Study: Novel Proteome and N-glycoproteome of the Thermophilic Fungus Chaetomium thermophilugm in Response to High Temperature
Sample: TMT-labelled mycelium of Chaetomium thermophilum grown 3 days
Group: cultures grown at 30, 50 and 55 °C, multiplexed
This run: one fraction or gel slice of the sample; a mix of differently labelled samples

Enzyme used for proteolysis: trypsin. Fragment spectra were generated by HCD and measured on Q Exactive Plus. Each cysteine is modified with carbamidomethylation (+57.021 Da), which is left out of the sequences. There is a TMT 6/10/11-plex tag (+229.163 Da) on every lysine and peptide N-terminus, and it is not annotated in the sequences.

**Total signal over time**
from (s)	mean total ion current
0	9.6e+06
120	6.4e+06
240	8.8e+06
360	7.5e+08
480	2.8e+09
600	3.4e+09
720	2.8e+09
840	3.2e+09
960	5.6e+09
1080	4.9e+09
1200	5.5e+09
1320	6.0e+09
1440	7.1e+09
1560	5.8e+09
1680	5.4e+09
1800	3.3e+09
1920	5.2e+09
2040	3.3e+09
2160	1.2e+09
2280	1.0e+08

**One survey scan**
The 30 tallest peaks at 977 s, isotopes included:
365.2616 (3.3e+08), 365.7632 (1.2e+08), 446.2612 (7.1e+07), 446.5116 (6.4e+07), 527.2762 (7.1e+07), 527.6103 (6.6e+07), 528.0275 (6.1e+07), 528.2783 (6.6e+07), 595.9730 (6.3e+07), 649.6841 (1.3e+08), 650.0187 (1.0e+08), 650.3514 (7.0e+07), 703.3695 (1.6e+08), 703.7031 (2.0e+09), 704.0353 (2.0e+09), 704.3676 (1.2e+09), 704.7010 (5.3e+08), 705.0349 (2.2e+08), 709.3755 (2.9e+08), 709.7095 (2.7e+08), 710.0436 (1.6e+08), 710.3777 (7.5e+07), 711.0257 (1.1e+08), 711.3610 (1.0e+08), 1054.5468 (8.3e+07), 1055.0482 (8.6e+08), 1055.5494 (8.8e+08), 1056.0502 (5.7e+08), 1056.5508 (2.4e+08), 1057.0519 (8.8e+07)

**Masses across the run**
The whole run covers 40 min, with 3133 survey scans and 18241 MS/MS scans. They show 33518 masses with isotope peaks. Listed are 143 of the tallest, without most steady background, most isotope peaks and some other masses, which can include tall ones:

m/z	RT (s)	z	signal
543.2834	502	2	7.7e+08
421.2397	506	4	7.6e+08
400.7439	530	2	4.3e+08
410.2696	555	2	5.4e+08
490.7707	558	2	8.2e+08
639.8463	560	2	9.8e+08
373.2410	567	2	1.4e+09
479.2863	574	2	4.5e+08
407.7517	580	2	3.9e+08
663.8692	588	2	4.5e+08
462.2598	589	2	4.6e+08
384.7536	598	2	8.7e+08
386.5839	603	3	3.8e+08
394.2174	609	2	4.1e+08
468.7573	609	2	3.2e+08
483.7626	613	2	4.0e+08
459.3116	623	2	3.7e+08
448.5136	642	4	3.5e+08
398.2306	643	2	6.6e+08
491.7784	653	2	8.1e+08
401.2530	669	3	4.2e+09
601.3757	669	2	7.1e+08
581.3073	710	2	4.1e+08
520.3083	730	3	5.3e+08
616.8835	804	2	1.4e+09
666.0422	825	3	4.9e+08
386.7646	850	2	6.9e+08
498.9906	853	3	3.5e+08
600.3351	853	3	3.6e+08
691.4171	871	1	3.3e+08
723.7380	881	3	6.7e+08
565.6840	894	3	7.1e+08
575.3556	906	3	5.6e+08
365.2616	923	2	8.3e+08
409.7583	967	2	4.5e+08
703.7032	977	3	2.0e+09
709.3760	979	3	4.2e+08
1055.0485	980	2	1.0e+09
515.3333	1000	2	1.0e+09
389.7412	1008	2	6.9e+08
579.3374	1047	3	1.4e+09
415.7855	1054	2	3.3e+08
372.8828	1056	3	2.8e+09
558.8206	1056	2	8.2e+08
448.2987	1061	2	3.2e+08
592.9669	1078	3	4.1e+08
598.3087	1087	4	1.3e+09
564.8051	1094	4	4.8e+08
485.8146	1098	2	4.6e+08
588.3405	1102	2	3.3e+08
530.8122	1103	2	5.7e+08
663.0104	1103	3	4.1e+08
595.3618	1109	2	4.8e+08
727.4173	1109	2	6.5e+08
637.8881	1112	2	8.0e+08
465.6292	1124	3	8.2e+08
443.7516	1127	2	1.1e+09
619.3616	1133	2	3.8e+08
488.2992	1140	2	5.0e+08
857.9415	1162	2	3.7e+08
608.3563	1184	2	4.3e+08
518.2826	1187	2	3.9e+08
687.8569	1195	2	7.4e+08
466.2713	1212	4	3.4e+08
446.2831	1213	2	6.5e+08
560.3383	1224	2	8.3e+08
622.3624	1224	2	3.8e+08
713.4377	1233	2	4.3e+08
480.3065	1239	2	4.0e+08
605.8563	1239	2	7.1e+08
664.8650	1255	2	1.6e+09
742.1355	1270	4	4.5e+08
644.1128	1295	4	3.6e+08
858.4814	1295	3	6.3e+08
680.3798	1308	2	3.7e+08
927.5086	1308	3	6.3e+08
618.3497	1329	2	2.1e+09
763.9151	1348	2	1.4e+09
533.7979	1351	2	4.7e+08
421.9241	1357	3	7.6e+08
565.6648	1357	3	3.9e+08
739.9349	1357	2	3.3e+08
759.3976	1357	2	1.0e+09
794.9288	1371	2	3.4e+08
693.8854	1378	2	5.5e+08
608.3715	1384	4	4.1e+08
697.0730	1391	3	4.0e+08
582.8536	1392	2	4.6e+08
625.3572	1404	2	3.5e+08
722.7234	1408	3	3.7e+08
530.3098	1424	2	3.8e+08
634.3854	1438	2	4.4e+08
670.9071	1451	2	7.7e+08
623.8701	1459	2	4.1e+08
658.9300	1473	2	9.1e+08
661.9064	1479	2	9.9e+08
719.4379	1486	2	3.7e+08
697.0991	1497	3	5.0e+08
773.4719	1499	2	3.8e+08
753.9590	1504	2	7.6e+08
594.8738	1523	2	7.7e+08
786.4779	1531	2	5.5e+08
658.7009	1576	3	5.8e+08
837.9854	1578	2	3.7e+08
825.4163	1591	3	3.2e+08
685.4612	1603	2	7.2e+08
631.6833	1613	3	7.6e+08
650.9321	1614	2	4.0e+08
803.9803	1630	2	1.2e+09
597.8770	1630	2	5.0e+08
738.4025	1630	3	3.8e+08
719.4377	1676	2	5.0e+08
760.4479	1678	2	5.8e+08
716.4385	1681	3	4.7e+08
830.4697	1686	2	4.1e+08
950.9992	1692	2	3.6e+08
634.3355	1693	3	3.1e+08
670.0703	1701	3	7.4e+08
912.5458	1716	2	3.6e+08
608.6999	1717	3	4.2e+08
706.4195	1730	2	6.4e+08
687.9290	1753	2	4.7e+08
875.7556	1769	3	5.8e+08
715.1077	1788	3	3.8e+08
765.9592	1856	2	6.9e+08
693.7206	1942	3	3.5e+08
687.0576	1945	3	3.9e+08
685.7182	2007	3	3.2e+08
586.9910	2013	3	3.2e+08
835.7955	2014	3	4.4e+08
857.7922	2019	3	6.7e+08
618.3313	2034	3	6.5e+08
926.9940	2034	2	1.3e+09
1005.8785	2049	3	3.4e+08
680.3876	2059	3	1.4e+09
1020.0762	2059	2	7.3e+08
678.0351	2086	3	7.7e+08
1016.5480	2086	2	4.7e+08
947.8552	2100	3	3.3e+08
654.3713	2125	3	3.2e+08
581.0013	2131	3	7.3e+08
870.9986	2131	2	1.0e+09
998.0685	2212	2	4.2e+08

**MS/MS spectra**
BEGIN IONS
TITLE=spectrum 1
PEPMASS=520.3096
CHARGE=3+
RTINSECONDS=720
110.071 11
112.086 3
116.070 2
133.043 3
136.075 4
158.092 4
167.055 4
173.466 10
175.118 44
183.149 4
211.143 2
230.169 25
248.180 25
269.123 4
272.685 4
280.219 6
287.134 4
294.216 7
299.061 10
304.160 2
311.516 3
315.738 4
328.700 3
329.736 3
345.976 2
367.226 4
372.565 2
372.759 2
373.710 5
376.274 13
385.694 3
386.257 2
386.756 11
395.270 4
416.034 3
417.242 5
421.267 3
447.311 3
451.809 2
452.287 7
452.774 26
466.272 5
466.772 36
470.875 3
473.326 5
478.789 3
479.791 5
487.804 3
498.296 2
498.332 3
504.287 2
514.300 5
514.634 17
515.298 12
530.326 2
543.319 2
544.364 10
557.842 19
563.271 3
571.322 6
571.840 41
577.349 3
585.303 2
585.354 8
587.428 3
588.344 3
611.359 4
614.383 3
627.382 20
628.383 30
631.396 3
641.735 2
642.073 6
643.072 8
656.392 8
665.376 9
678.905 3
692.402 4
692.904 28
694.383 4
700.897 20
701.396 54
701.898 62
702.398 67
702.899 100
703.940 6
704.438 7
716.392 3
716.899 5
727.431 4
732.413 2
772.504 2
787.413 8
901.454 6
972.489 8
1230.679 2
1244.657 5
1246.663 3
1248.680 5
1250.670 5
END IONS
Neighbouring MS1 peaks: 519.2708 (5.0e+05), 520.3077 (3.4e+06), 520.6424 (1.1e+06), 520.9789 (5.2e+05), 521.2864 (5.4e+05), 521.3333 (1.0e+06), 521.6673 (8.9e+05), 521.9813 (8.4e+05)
Fragment assignments: y1 +R at 175.118; y2 +E at 304.160; y3 +I at 417.242; y4 +I at 530.326; y5 +P at 627.382; y6 +C at 787.413; y7 +N at 901.454; y8 +A at 972.489; b1 +K at 587.428; b1++ at 294.216; b2++ +A at 329.736; b3 +N at 772.504; b3++ at 386.756; b4++ +C at 466.772; b5++ +P at 515.298; b6++ +I at 571.840; b7++ +I at 628.383; b8++ +E at 692.904; y1-NH3 at 158.092; y2-NH3 at 287.134; y6-NH3++ at 385.694; prec-H2O+++ at 514.300; prec-NH3+++ at 514.634; imm(R-NH3) at 112.086; imm(C(cam)) at 133.043; whole tag at 230.169
Leading candidate: KANCPIIER
Estimated confidence: firm, 99%

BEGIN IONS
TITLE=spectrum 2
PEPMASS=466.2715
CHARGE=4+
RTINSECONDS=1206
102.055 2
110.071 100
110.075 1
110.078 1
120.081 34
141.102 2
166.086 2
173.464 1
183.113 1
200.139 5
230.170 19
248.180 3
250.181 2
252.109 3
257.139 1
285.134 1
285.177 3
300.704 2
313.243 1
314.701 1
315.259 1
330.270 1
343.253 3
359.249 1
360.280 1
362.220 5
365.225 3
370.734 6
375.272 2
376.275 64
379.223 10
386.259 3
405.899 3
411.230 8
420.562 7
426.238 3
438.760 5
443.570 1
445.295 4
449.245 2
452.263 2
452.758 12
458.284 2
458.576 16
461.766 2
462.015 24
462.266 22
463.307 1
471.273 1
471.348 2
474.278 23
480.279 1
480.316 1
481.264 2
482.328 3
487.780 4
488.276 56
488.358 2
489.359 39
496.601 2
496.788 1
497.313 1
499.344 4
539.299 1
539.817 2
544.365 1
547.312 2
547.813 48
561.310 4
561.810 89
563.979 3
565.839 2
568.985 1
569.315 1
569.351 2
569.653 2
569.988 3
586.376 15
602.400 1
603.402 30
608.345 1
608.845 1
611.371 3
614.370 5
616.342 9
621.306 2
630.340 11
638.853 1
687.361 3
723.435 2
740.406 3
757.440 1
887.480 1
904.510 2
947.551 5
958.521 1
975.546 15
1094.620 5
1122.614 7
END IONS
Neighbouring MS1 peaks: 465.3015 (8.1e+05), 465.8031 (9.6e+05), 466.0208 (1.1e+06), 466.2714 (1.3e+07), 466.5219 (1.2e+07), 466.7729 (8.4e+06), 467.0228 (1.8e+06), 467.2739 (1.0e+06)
Fragment assignments: y1 +K at 376.275; y2 +L at 489.359; y3 +N at 603.402; y4++ +H at 370.734; b1 +I at 343.253; b2++ +R at 250.181; b3++ +E at 314.701; b4 +E at 757.440; b4++ at 379.223; b5 +F at 904.510; b5++ at 452.758; b6 +A at 975.546; b6++ at 488.276; b7 +F at 1122.614; b7++ at 561.810; b8++ +H at 630.340; b8+++ at 420.562; b9++ +N at 687.361; b9+++ at 458.576; y1-NH3 at 359.249; y2-H2O at 471.348; y3-NH3 at 586.376; y4-NH3 at 723.435; y4-NH3++ at 362.220; y6-NH3++ at 471.273; b2-NH3 at 482.328; b3-NH3 at 611.371; b4-NH3 at 740.406; b5-NH3 at 887.480; b6-NH3 at 958.521; a1 at 315.259; a6 at 947.551; a7 at 1094.620; prec-H2O++++ at 461.766; prec-NH3++++ at 462.015; int(HN) at 252.109; int(FH-CO) at 257.139; int(FH) at 285.134; imm(E) at 102.055; imm(H) at 110.071; imm(F) at 120.081; whole tag at 230.170; prec-NH3++++ isotope at 462.266
Leading candidate: IREEFAFHNLK
Estimated confidence: firm, 99%

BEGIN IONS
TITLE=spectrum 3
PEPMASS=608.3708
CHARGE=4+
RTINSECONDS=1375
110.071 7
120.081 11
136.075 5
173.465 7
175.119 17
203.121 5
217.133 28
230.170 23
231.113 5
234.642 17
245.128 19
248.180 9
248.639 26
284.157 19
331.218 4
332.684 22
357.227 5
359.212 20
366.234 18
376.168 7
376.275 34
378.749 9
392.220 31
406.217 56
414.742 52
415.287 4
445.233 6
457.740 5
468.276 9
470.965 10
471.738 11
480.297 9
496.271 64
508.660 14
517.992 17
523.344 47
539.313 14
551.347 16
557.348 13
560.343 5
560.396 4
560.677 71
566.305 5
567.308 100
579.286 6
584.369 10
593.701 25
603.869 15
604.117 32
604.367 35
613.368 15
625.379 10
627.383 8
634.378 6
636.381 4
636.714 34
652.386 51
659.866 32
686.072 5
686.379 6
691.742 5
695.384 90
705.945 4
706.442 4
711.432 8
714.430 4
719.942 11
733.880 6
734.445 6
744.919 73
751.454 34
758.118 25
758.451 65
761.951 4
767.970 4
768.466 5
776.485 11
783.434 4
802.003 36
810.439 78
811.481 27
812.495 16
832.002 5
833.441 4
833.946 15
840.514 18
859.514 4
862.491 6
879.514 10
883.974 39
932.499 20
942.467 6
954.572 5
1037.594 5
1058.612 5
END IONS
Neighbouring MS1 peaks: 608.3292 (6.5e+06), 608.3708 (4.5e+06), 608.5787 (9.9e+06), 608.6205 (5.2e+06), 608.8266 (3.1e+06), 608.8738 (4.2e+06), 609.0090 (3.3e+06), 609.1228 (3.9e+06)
Fragment assignments: y1 +K at 376.275; y2 +F at 523.344; y3 +E at 652.386; y4 +V at 751.454; y5 +Q at 879.514; y10++ at 802.003; y11++ +N[Deamidated] at 859.514; y12+++ +R at 625.379; b3 +VID at 557.348; b4++ +R at 357.227; b5++ +N[Deamidated] at 414.742; b9++ at 719.942; b9+++ at 480.297; b10++ +I at 776.485; b10+++ at 517.992; b11++ +Q at 840.514; b11+++ at 560.677; b12+++ +V at 593.701; b13++ +E at 954.572; b13+++ at 636.714; y3-H2O at 634.378; y5-NH3 at 862.491; b7-NH3++ at 613.368; b9-NH3++ at 711.432; b10-NH3++ at 767.970; b11-NH3++ at 832.002; prec-H2O++++ at 603.869; prec-NH3++++ at 604.117; imm(F) at 120.081; whole tag at 230.170; prec-NH3++++ isotope at 604.367; b10-NH3++ isotope at 768.466
Leading candidate: VIDRN[Deamidated]GKPVIQVEFK
Estimated confidence: firm, 99%

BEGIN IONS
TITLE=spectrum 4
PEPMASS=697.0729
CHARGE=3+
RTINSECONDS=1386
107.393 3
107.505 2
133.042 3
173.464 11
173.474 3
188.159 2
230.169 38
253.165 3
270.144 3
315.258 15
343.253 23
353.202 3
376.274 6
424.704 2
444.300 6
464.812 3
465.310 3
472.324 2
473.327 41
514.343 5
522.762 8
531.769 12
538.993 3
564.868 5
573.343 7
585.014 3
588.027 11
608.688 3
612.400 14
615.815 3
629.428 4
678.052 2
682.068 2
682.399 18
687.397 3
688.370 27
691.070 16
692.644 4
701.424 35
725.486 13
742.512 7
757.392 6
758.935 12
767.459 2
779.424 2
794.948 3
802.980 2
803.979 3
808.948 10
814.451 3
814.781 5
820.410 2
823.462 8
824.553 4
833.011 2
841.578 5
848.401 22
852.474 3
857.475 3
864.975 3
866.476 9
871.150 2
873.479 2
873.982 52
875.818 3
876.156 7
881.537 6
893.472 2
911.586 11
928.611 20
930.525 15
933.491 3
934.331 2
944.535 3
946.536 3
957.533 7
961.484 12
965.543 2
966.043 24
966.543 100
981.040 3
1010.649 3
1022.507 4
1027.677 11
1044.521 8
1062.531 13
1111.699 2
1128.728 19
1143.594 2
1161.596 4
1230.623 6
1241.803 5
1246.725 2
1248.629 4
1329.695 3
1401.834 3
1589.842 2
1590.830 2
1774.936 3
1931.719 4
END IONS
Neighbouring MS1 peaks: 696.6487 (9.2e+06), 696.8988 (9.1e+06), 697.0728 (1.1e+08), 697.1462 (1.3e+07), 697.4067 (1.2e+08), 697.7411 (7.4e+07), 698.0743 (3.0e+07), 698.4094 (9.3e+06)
Fragment assignments: y1 +K at 376.274; y2 +P at 473.327; y3 +R at 629.428; y4 +I at 742.512; y5 +V at 841.578; y6 +S at 928.611; y6++ at 464.812; y7 +V at 1027.677; y7++ at 514.343; y8 +T at 1128.728; y8++ at 564.868; y9 +L at 1241.803; y10 +C at 1401.834; y10++ at 701.424; y11++ +D at 758.935; y12++ +E at 823.462; y13++ +T at 873.982; b1 +I at 343.253; b2 +T at 444.300; b3 +E at 573.343; b4 +D at 688.370; b5 +C at 848.401; b6 +L at 961.484; b7 +T at 1062.531; b8 +V at 1161.596; b9 +S at 1248.629; b12++ +VIR at 808.948; b13++ +P at 857.475; y3-NH3 at 612.400; y4-NH3 at 725.486; y5-NH3 at 824.553; y6-NH3 at 911.586; y7-NH3 at 1010.649; y8-NH3 at 1111.699; y12-H2O++ at 814.451; y13-H2O++ at 864.975; b7-H2O at 1044.521; b8-H2O at 1143.594; b9-H2O at 1230.623; b10-H2O at 1329.695; a1 at 315.258; a5 at 820.410; a6 at 933.491; prec-H2O+++ at 691.070; imm(C(cam)) at 133.042; whole tag at 230.169; y6++ isotope at 465.310
Leading candidate: ITEDCLTVSVIRPK
Estimated confidence: firm, 99%

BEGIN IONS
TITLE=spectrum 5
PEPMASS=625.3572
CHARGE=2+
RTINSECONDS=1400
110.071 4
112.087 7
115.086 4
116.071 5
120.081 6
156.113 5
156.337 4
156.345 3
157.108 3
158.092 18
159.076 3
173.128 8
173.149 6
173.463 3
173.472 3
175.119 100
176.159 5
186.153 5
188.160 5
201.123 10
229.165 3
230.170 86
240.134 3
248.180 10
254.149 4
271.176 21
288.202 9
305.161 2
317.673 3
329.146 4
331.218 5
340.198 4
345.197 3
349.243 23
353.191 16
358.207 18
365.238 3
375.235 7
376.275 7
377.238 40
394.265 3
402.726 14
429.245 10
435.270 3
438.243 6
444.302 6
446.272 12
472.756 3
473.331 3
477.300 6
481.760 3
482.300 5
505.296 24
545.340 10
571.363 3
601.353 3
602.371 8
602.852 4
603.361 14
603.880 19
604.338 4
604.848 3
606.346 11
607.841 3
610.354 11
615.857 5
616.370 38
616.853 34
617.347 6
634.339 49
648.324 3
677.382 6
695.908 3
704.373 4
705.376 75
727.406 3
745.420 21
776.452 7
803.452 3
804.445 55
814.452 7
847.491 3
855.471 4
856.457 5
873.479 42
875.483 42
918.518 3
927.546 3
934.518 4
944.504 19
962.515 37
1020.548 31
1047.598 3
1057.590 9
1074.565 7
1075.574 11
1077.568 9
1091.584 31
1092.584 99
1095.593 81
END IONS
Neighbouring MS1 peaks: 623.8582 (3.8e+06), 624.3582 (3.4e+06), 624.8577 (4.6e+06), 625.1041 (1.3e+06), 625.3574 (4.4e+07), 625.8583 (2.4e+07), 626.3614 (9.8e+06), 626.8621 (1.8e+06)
Fragment assignments: y1 +R at 175.119; y2 +L at 288.202; y3 +S at 375.235; y4 +A at 446.272; y5 +V at 545.340; y7 +EA at 745.420; y8 +Q at 873.479; b1 +F at 377.238; b2 +Q at 505.296; b3 +E at 634.339; b4 +A at 705.376; b5 +V at 804.445; b6 +A at 875.483; b7 +S at 962.515; y1-H2O at 157.108; y1-NH3 at 158.092; y2-NH3 at 271.176; y3-NH3 at 358.207; y4-NH3 at 429.245; y7-H2O at 727.406; y8-H2O at 855.471; y8-NH3 at 856.457; b7-H2O at 944.504; b8-H2O at 1057.590; a1 at 349.243; a2 at 477.300; a3 at 606.346; a4 at 677.382; a5 at 776.452; a6 at 847.491; a7 at 934.518; int(AS) at 159.076; int(SL-CO) at 173.128; int(SL) at 201.123; int(QEA) at 329.146; imm(R-NH3) at 112.087; imm(F) at 120.081; whole tag at 230.170
Leading candidate: FQEAVASLR
Estimated confidence: firm, 99%

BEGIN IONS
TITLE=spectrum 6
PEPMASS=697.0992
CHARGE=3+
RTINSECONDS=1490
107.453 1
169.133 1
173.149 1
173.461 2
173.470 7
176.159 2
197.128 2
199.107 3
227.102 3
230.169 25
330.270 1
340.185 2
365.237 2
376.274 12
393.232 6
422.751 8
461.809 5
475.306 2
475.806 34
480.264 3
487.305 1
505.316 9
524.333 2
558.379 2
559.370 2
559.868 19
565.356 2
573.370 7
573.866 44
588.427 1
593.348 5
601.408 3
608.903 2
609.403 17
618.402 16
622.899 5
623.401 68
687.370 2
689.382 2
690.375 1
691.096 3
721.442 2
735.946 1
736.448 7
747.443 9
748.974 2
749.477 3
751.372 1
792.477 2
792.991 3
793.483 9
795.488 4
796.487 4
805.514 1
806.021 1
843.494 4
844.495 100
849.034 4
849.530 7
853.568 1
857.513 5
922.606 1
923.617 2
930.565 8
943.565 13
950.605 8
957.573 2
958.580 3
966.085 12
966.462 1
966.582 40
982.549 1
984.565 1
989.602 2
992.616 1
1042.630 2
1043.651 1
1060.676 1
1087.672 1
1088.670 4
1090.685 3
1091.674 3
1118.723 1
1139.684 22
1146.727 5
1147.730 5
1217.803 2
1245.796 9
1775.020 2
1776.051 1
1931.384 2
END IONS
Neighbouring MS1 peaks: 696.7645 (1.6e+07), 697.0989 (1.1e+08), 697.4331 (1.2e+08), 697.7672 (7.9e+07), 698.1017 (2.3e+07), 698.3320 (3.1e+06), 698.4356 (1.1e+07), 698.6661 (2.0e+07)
Fragment assignments: y1 +K at 376.274; y2 +E at 505.316; y3 +L at 618.402; y4 +E at 747.443; y5 +P at 844.495; y5++ at 422.751; y6 +V at 943.565; y7 +V at 1042.630; y8 +P at 1139.684; y9++ +K at 748.974; y10++ +L at 805.514; y11++ +S at 849.034; b1 +Y at 393.232; b2 +S at 480.264; b3 +L at 593.348; b4 +K at 950.605; b4++ at 475.806; b5++ +P at 524.333; b6 +V at 1146.727; b6++ at 573.866; b7 +V at 1245.796; b7++ at 623.401; b9++ +PE at 736.448; b10++ +L at 792.991; b11++ +E at 857.513; y2-H2O at 487.305; a1 at 365.237; a3 at 565.356; a4 at 922.606; a6 at 1118.723; a7 at 1217.803; prec-H2O+++ at 691.096; int(PV-CO) at 169.133; int(PV) at 197.128; int(PE-CO) at 199.107; int(PE) at 227.102; int(PEL) at 340.185; int(SLK) at 558.379; whole tag at 230.169; y9++ isotope at 749.477; y10++ isotope at 806.021; y11++ isotope at 849.530; b6 isotope at 1147.730
Leading candidate: YSLKPVVPELEK
Estimated confidence: firm, 99%

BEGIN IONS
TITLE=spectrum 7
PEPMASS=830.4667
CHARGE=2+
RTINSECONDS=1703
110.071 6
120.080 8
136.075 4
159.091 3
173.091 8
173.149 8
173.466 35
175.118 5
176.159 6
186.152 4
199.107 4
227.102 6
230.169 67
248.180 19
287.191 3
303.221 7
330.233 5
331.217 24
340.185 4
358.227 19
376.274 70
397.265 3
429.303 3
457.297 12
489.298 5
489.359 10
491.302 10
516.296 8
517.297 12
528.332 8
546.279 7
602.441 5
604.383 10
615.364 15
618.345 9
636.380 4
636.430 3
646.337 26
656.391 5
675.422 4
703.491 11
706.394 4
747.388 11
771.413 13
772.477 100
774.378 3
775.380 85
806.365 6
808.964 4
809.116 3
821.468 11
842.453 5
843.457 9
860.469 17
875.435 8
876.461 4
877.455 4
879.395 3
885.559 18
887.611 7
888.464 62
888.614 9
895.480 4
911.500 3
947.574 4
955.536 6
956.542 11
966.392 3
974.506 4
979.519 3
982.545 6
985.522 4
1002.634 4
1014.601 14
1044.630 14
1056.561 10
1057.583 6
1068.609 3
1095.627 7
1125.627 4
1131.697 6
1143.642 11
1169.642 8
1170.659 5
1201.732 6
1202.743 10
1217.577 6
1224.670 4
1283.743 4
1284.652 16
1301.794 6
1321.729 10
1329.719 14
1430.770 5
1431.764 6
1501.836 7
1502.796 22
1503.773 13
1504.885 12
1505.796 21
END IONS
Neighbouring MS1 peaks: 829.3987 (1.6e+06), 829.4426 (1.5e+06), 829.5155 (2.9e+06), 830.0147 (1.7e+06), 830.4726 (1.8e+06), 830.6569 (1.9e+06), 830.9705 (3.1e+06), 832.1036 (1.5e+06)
Fragment assignments: y1 +K at 376.274; y2 +D at 491.302; y3 +L at 604.383; y4 +A at 675.422; y5 +P at 772.477; y6 +I at 885.559; y7 +E at 1014.601; y8 +E at 1143.642; y9 +W at 1329.719; b1 +T at 331.217; b2 +W at 517.297; b3 +E at 646.337; b4 +E at 775.380; b5 +I at 888.464; b6 +P at 985.522; b7 +A at 1056.561; b8 +L at 1169.642; b9 +D at 1284.652; y8-H2O at 1125.627; a1 at 303.221; a2 at 489.298; a3 at 618.345; a4 at 747.388; a5 at 860.469; prec-H2O++ at 821.468; int(EIP) at 340.185; imm(W) at 159.091; whole tag at 230.169
Leading candidate: TWEEIPALDK
Estimated confidence: firm, 99%
Further peaks fit a co-eluting peptide: QVAQDAITLLK/2 at m/z 829.52, with b2 at 457.297; y2 at 489.359; b3 at 528.332; y3 at 602.441; b4 at 656.391; y4 at 703.491; b5 at 771.413; b6 at 842.453; y6 at 887.611; b7 at 955.536; y7 at 1002.634; y9 at 1201.732

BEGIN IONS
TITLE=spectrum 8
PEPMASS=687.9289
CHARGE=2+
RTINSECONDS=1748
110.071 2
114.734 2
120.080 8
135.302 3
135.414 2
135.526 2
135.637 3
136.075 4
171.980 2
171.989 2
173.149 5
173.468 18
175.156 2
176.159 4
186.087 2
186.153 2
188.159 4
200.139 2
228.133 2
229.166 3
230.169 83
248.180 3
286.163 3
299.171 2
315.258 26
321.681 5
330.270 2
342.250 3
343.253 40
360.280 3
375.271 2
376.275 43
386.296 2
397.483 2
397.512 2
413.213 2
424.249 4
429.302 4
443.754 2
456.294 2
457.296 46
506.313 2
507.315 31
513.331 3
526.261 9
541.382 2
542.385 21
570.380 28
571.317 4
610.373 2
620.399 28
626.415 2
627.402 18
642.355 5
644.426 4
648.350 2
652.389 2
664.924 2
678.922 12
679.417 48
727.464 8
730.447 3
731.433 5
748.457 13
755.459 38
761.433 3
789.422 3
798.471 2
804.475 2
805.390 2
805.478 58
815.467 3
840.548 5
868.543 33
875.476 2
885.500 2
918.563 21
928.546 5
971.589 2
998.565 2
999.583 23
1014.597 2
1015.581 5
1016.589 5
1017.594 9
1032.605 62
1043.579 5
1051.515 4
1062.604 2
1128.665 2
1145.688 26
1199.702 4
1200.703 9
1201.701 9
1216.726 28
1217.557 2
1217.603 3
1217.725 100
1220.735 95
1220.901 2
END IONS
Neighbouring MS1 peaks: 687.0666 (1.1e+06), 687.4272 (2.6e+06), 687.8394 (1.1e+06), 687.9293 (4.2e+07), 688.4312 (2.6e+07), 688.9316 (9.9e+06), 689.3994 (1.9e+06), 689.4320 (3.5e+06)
Fragment assignments: y1 +K at 376.275; y2 +M at 507.315; y3 +L at 620.399; y4 +Q at 748.457; y5 +G at 805.478; y6 +L at 918.563; y7 +N at 1032.605; b1 +L at 343.253; b2 +N at 457.296; b3 +L at 570.380; b4 +G at 627.402; b5 +Q at 755.459; b6 +L at 868.543; b7 +M at 999.583; y4-H2O at 730.447; y4-NH3 at 731.433; y7-NH3 at 1015.581; b4-NH3 at 610.373; a1 at 315.258; a2 at 429.302; a3 at 542.385; a5 at 727.464; a6 at 840.548; a7 at 971.589; prec-H2O++ at 678.922; prec-NH3++ at 679.417; int(GQ) at 186.087; int(NL-CO) at 200.139; int(NL) at 228.133; int(LGQ) at 299.171; int(NLGQ) at 413.213; whole tag at 230.169; y7-NH3 isotope at 1016.589
Leading candidate: LNLGQLMK
Estimated confidence: firm, 99%

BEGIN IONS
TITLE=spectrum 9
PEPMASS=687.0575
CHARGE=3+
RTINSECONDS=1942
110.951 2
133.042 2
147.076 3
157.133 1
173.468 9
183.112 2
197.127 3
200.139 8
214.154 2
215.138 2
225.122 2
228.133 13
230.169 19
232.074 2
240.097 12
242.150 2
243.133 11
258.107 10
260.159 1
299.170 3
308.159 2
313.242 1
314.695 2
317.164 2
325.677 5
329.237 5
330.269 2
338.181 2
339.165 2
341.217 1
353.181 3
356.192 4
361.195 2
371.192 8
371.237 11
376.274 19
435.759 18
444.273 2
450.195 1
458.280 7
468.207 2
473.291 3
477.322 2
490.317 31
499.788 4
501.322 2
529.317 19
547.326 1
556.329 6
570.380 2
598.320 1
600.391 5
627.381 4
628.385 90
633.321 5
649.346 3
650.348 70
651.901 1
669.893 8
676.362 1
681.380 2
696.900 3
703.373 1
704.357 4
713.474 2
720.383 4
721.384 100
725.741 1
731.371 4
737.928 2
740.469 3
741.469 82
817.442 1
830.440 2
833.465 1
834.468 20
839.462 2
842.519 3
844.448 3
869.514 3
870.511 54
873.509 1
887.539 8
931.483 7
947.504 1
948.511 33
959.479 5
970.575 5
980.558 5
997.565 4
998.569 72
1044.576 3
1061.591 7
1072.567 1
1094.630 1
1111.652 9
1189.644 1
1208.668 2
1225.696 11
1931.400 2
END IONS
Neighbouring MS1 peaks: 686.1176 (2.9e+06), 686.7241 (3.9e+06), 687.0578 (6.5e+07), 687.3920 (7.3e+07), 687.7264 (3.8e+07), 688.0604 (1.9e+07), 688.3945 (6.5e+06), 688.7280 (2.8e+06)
Fragment assignments: y1 +K at 376.274; y2 +N at 490.317; y3 +C at 650.348; y3++ at 325.677; y4 +A at 721.384; y4++ at 361.195; y5 +I at 834.468; y6 +N at 948.511; y7 +I at 1061.591; y8 +Q at 1189.644; b1 +V at 329.237; b2 +E at 458.280; b3 +A at 529.317; b4 +V at 628.385; b5 +L at 741.469; b6 +E at 870.511; b7 +Q at 998.569; b8 +I at 1111.652; b9 +N at 1225.696; y2-NH3 at 473.291; y3-NH3 at 633.321; y3-NH3++ at 317.164; y4-H2O at 703.373; y4-NH3 at 704.357; y5-NH3 at 817.442; y6-NH3 at 931.483; y7-NH3 at 1044.576; b7-H2O at 980.558; b8-NH3 at 1094.630; b9-NH3 at 1208.668; a3 at 501.322; a4 at 600.391; a5 at 713.474; a6 at 842.519; a7 at 970.575; prec-NH3+++ at 681.380; int(IN-CO) at 200.139; int(QI-CO) at 214.154; int(LE-CO) at 215.138; int(LE-H2O) at 225.122; int(IN) at 228.133; int(AC) at 232.074; int(EQ-H2O) at 240.097; int(QI) at 242.150; int(LE) at 243.133; int(EQ) at 258.107; int(NIA) at 299.170; int(INI) at 341.217; int(LEQ-H2O) at 353.181; int(QIN) at 356.192; int(LEQ) at 371.192; imm(C(cam)) at 133.042; whole tag at 230.169
Leading candidate: VEAVLEQINIACNK
Estimated confidence: firm, 99%

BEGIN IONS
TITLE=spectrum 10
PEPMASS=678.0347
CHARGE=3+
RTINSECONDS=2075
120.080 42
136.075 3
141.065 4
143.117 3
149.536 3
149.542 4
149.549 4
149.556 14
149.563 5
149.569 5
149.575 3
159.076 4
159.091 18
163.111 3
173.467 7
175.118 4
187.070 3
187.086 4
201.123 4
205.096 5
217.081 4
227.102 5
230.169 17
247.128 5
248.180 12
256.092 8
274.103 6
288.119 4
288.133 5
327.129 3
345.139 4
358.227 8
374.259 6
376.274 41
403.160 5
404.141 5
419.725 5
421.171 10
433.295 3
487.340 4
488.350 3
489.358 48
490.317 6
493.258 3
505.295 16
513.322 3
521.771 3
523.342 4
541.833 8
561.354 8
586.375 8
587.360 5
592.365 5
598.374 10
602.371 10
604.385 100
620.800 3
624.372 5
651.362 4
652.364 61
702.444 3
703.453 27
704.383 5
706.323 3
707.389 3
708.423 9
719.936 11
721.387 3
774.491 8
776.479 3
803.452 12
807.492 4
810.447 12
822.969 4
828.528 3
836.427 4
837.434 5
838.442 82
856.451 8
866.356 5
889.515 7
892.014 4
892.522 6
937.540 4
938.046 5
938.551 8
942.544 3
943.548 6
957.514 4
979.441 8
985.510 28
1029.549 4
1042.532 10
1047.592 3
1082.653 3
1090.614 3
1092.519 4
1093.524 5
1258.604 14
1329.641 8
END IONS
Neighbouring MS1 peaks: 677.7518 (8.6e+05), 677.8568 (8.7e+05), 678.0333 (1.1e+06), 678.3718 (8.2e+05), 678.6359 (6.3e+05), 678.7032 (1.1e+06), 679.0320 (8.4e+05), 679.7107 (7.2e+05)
Fragment assignments: y1 +K at 376.274; y2 +L at 489.358; y3 +D at 604.385; y4 +V at 703.453; y5 +A at 774.491; y6 +D at 889.515; y8 +GT at 1047.592; b1 +Q at 358.227; b2 +F at 505.295; b3 +F at 652.364; b4 +W at 838.442; b5 +F at 985.510; b6 +G at 1042.532; b8 +TD at 1258.604; b9 +A at 1329.641; y3-H2O at 586.375; y3-NH3 at 587.360; a3 at 624.372; a4 at 810.447; a5 at 957.514; int(GT-H2O) at 141.065; int(GT) at 159.076; int(DA) at 187.070; int(FG) at 205.096; int(TD) at 217.081; int(GTD-H2O) at 256.092; int(GTD) at 274.103; int(TDA) at 288.119; int(GTDA) at 345.139; int(FGTD) at 421.171; imm(F) at 120.080; imm(W) at 159.091; whole tag at 230.169
Leading candidate: QFFWFGTDAVDLK
Estimated confidence: firm, 99%

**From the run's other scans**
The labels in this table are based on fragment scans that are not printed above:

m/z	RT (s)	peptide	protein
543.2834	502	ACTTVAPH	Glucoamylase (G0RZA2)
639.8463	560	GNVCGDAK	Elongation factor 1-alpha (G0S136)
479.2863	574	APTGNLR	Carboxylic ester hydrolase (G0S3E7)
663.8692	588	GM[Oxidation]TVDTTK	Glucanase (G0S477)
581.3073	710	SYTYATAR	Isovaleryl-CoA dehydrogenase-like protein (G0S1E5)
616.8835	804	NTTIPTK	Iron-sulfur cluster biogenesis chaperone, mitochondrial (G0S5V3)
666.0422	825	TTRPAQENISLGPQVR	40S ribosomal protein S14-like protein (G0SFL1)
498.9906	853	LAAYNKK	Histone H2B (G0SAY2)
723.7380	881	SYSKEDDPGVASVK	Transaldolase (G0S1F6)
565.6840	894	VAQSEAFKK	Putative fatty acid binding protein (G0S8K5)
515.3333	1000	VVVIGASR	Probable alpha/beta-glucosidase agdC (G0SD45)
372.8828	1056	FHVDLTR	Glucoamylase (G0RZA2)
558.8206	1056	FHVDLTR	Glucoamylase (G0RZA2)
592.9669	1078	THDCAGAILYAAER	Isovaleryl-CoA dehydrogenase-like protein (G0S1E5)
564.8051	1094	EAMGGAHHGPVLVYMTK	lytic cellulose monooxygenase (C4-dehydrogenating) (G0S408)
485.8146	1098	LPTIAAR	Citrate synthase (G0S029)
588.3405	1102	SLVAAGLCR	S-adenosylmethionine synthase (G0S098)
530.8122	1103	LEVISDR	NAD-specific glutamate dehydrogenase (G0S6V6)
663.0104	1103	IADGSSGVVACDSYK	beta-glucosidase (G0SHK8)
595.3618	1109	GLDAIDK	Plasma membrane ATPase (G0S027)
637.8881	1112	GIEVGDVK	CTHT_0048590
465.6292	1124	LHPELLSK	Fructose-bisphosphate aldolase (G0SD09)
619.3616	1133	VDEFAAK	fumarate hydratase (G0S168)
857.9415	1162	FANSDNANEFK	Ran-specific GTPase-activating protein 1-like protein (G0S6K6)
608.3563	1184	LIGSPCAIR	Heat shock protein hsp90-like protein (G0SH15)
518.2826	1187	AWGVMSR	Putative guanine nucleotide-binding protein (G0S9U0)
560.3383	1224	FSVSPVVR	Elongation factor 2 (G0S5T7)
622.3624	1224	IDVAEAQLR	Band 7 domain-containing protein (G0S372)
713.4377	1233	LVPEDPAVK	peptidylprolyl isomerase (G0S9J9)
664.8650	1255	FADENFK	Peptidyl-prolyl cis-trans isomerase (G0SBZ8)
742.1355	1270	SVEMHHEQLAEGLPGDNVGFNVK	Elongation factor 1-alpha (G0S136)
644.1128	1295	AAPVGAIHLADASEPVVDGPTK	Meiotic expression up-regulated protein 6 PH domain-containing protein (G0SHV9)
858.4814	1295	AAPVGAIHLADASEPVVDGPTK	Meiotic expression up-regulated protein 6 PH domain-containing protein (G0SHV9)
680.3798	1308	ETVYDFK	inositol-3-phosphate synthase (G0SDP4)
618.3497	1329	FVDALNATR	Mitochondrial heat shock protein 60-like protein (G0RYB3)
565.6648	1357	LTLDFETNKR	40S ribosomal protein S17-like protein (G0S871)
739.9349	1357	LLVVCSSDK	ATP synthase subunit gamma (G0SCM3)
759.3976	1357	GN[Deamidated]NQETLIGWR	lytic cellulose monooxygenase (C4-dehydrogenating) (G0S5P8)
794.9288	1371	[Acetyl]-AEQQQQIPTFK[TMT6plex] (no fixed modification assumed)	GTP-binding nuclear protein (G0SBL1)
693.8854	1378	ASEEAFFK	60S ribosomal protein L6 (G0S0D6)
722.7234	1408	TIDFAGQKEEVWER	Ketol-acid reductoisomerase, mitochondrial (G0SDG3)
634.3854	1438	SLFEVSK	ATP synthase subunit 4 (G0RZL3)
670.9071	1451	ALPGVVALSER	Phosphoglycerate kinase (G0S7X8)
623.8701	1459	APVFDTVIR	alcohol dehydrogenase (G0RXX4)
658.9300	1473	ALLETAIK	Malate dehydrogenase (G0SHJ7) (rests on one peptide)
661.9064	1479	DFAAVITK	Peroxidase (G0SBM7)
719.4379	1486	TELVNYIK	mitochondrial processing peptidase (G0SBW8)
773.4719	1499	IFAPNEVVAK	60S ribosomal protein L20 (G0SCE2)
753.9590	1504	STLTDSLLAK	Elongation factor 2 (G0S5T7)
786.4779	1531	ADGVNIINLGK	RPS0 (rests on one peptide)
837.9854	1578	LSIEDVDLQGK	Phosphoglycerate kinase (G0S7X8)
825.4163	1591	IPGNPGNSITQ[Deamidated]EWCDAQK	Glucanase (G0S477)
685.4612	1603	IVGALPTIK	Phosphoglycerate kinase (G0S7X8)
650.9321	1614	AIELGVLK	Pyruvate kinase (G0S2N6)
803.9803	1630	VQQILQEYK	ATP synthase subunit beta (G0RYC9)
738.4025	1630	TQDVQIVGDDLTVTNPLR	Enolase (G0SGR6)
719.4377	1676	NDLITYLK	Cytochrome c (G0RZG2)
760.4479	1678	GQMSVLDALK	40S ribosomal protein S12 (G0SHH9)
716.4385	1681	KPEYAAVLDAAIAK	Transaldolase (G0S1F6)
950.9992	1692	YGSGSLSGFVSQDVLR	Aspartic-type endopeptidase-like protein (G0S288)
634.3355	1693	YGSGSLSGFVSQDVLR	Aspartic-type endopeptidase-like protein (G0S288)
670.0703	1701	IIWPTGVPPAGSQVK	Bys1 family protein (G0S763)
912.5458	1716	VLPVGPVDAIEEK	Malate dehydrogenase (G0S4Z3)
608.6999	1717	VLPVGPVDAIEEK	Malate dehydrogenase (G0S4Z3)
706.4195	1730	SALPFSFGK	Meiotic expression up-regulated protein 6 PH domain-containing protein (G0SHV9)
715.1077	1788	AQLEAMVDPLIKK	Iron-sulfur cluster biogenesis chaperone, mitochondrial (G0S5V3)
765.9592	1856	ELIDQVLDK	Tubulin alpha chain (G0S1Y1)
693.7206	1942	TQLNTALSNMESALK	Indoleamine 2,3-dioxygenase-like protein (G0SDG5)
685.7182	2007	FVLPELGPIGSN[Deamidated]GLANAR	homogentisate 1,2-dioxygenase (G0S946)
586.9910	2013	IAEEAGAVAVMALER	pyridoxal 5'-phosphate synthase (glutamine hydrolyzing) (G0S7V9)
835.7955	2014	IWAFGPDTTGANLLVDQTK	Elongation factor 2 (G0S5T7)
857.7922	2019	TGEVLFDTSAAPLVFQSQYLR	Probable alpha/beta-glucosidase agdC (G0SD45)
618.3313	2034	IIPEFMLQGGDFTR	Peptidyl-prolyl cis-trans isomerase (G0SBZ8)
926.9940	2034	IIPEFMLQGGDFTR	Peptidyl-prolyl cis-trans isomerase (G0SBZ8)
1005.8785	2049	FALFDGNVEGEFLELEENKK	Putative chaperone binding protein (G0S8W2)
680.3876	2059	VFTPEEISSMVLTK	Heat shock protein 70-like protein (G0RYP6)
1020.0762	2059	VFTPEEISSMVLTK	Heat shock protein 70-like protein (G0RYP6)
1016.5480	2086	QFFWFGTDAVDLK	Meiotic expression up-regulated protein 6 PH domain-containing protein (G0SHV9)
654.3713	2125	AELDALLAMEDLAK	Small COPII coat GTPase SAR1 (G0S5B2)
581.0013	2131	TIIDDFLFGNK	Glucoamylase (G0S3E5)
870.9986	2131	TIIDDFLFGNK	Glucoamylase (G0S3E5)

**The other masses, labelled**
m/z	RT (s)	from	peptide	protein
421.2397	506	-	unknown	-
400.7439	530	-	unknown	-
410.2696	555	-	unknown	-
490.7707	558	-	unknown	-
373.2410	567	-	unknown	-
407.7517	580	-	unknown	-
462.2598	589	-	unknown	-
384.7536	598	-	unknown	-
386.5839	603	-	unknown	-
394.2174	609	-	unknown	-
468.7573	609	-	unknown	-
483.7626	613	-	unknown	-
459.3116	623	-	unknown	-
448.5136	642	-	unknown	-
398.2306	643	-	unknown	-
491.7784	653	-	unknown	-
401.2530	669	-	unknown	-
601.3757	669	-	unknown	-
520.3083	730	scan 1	KANCPIIER	40S ribosomal protein s5-like protein (G0S1Z0)
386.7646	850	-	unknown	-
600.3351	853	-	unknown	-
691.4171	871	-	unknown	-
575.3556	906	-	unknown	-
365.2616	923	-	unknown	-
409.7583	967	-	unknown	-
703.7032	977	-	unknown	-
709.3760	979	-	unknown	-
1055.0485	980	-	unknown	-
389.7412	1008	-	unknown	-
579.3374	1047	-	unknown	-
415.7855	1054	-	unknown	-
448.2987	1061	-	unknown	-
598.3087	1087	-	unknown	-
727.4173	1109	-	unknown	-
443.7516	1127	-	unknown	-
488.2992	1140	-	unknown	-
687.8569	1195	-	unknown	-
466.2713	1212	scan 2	IREEFAFHNLK	Putative GTP binding protein (G0RZ49)
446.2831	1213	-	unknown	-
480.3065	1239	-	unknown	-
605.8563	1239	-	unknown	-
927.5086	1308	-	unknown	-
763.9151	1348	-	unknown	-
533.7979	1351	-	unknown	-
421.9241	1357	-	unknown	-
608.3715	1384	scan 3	VIDRN[Deamidated]GKPVIQVEFK	Heat shock protein 70-like protein (G0RYP6)
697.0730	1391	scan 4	ITEDCLTVSVIRPK	Carboxylic ester hydrolase (G0S3E7)
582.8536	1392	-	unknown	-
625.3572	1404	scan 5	FQEAVASLR	Isocitrate dehydrogenase [NAD] subunit 1, mitochondrial (G0SC38)
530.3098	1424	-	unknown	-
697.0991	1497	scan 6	YSLKPVVPELEK	Phosphoglycerate kinase (G0S7X8)
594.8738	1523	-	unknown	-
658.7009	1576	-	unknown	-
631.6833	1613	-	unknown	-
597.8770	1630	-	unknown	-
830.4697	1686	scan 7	TWEEIPALDK	malE
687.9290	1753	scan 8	LNLGQLMK	CTHT_0048590
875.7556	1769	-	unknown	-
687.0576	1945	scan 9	VEAVLEQINIACNK	Serine hydroxymethyltransferase (G0S282)
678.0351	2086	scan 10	QFFWFGTDAVDLK	Meiotic expression up-regulated protein 6 PH domain-containing protein (G0SHV9)
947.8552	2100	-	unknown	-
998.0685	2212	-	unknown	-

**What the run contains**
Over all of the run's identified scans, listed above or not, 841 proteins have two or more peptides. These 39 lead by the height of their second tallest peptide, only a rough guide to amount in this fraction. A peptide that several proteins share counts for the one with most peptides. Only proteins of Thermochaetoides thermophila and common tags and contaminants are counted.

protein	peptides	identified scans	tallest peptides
Peptidyl-prolyl cis-trans isomerase (CTHT_0055370, G0SBZ8, Chaetomium thermophilum)	3	19	1.6e+09 1.3e+09 0
ATP synthase subunit beta (CTHT_0006240, G0RYC9, Chaetomium thermophilum)	11	31	1.3e+09 1.2e+09 9.0e+07
Elongation factor 1-alpha (CTHT_0012210, G0S136, Chaetomium thermophilum)	9	35	3.9e+09 9.8e+08 4.5e+08
Glucoamylase (CTHT_0002240, G0RZA2, Chaetomium thermophilum)	17	55	2.8e+09 7.7e+08 2.7e+08
Elongation factor 2 (CTHT_0033570, G0S5T7, Chaetomium thermophilum)	7	16	8.3e+08 7.6e+08 4.4e+08
Phosphoglycerate kinase (CTHT_0037370, G0S7X8, Chaetomium thermophilum)	11	26	7.7e+08 7.2e+08 5.0e+08
Probable alpha/beta-glucosidase agdC (CTHT_0050770, G0SD45, Chaetomium thermophilum)	6	13	1.0e+09 6.7e+08 1.8e+07
Meiotic expression up-regulated protein 6 PH domain-containing protein (CTHT_0073550, G0SHV9, Chaetomium thermophilum)	11	39	7.7e+08 6.4e+08 6.3e+08
Plasma membrane ATPase (CTHT_0008510, G0S027, Chaetomium thermophilum)	3	5	4.9e+08 4.8e+08 9.8e+06
Dihydrolipoamide dehydrogenase (CTHT_0048590, G0SB20, Chaetomium thermophilum)	7	15	8.0e+08 4.7e+08 6.5e+07
Transaldolase (CTHT_0013420, G0S1F6, Chaetomium thermophilum)	3	9	6.7e+08 4.7e+08 2.5e+06
Heat shock protein 70-like protein (CTHT_0007430, G0RYP6, Chaetomium thermophilum)	10	30	1.4e+09 4.1e+08 1.6e+08
Isovaleryl-CoA dehydrogenase-like protein (CTHT_0013310, G0S1E5, Chaetomium thermophilum)	6	9	4.1e+08 4.1e+08 4.7e+07
Carboxylic ester hydrolase (CTHT_0020750, G0S3E7, Chaetomium thermophilum)	6	11	4.5e+08 4.0e+08 1.8e+08
Iron-sulfur cluster biogenesis chaperone, mitochondrial (CTHT_0033740, G0S5V3, Chaetomium thermophilum)	12	25	1.4e+09 3.8e+08 1.6e+08
GTP-binding nuclear protein (CTHT_0053970, G0SBL1, Chaetomium thermophilum)	5	9	8.1e+08 3.4e+08 2.4e+08
Glucanase (CTHT_0031000, G0S477, Chaetomium thermophilum)	23	51	4.5e+08 3.2e+08 2.2e+08
mitochondrial processing peptidase (CTHT_0055060, G0SBW8, Chaetomium thermophilum)	10	19	3.7e+08 2.8e+08 9.8e+07
NAD-specific glutamate dehydrogenase (CTHT_0027020, G0S6V6, Chaetomium thermophilum)	8	20	5.7e+08 2.5e+08 2.3e+08
Putative guanine nucleotide-binding protein (CTHT_0047160, G0S9U0, Chaetomium thermophilum)	4	15	3.9e+08 2.2e+08 1.2e+07
Cytochrome c oxidase subunit 4, mitochondrial (CTHT_0072400, G0SFW7, Chaetomium thermophilum)	2	5	2.6e+08 2.2e+08
Mitochondrial heat shock protein 60-like protein (CTHT_0006080, G0RYB3, Chaetomium thermophilum)	12	28	2.1e+09 2.1e+08 1.6e+08
Adenosylhomocysteinase (CTHT_0031560, G0S4M7, Chaetomium thermophilum)	4	11	2.7e+08 2.0e+08 1.1e+07
Citrate synthase (CTHT_0008530, G0S029, Chaetomium thermophilum)	7	8	4.6e+08 2.0e+08 1.3e+07
Succinate dehydrogenase [ubiquinone] iron-sulfur subunit, mitochondrial (CTHT_0054850, G0SBU7, Chaetomium thermophilum)	4	7	3.8e+08 2.0e+08 3.4e+06
Maltose/maltodextrin-binding periplasmic protein (malE, P0AEX9, Escherichia coli)	7	13	4.1e+08 1.8e+08 1.4e+08
fumarate hydratase (CTHT_0012530, G0S168, Chaetomium thermophilum)	7	13	3.8e+08 1.7e+08 1.4e+08
Band 7 domain-containing protein (CTHT_0019930, G0S372, Chaetomium thermophilum)	7	10	3.8e+08 1.7e+08 5.7e+07
60S ribosomal protein L4-like protein (CTHT_0061540, G0SFC3, Chaetomium thermophilum)	4	8	1.9e+08 1.7e+08 2.9e+07
Putative GTP-binding protein (CTHT_0004810, G0RXZ2, Chaetomium thermophilum)	2	3	1.9e+08 1.7e+08
Succinate dehydrogenase [ubiquinone] flavoprotein subunit, mitochondrial (CTHT_0057970, G0SCP6, Chaetomium thermophilum)	9	17	2.0e+08 1.6e+08 1.0e+08
Cellobiose dehydrogenase-like protein (CTHT_0022390, G0S434, Chaetomium thermophilum)	7	13	2.1e+08 1.6e+08 1.4e+08
ATP citrate synthase (CTHT_0015970, G0S248, Chaetomium thermophilum)	5	10	1.7e+08 1.6e+08 7.0e+07
UTP--glucose-1-phosphate uridylyltransferase (CTHT_0053750, G0SBJ0, Chaetomium thermophilum)	4	10	2.1e+08 1.6e+08 1.1e+07
Branched-chain-amino-acid aminotransferase (CTHT_0062930, G0SE93, Chaetomium thermophilum)	3	9	2.1e+08 1.6e+08 2.1e+07
Pyruvate kinase (CTHT_0017880, G0S2N6, Chaetomium thermophilum)	3	7	4.0e+08 1.6e+08 1.3e+07
Glucoamylase (CTHT_0020730, G0S3E5, Chaetomium thermophilum)	6	21	1.0e+09 1.5e+08 2.4e+07
glutamine--fructose-6-phosphate transaminase (isomerizing) (CTHT_0003740, G0RZP9, Chaetomium thermophilum)	5	19	2.1e+08 1.5e+08 9.3e+07
Ran-specific GTPase-activating protein 1-like protein (CTHT_0026550, G0S6K6, Chaetomium thermophilum)	3	10	3.7e+08 1.5e+08 1.5e+07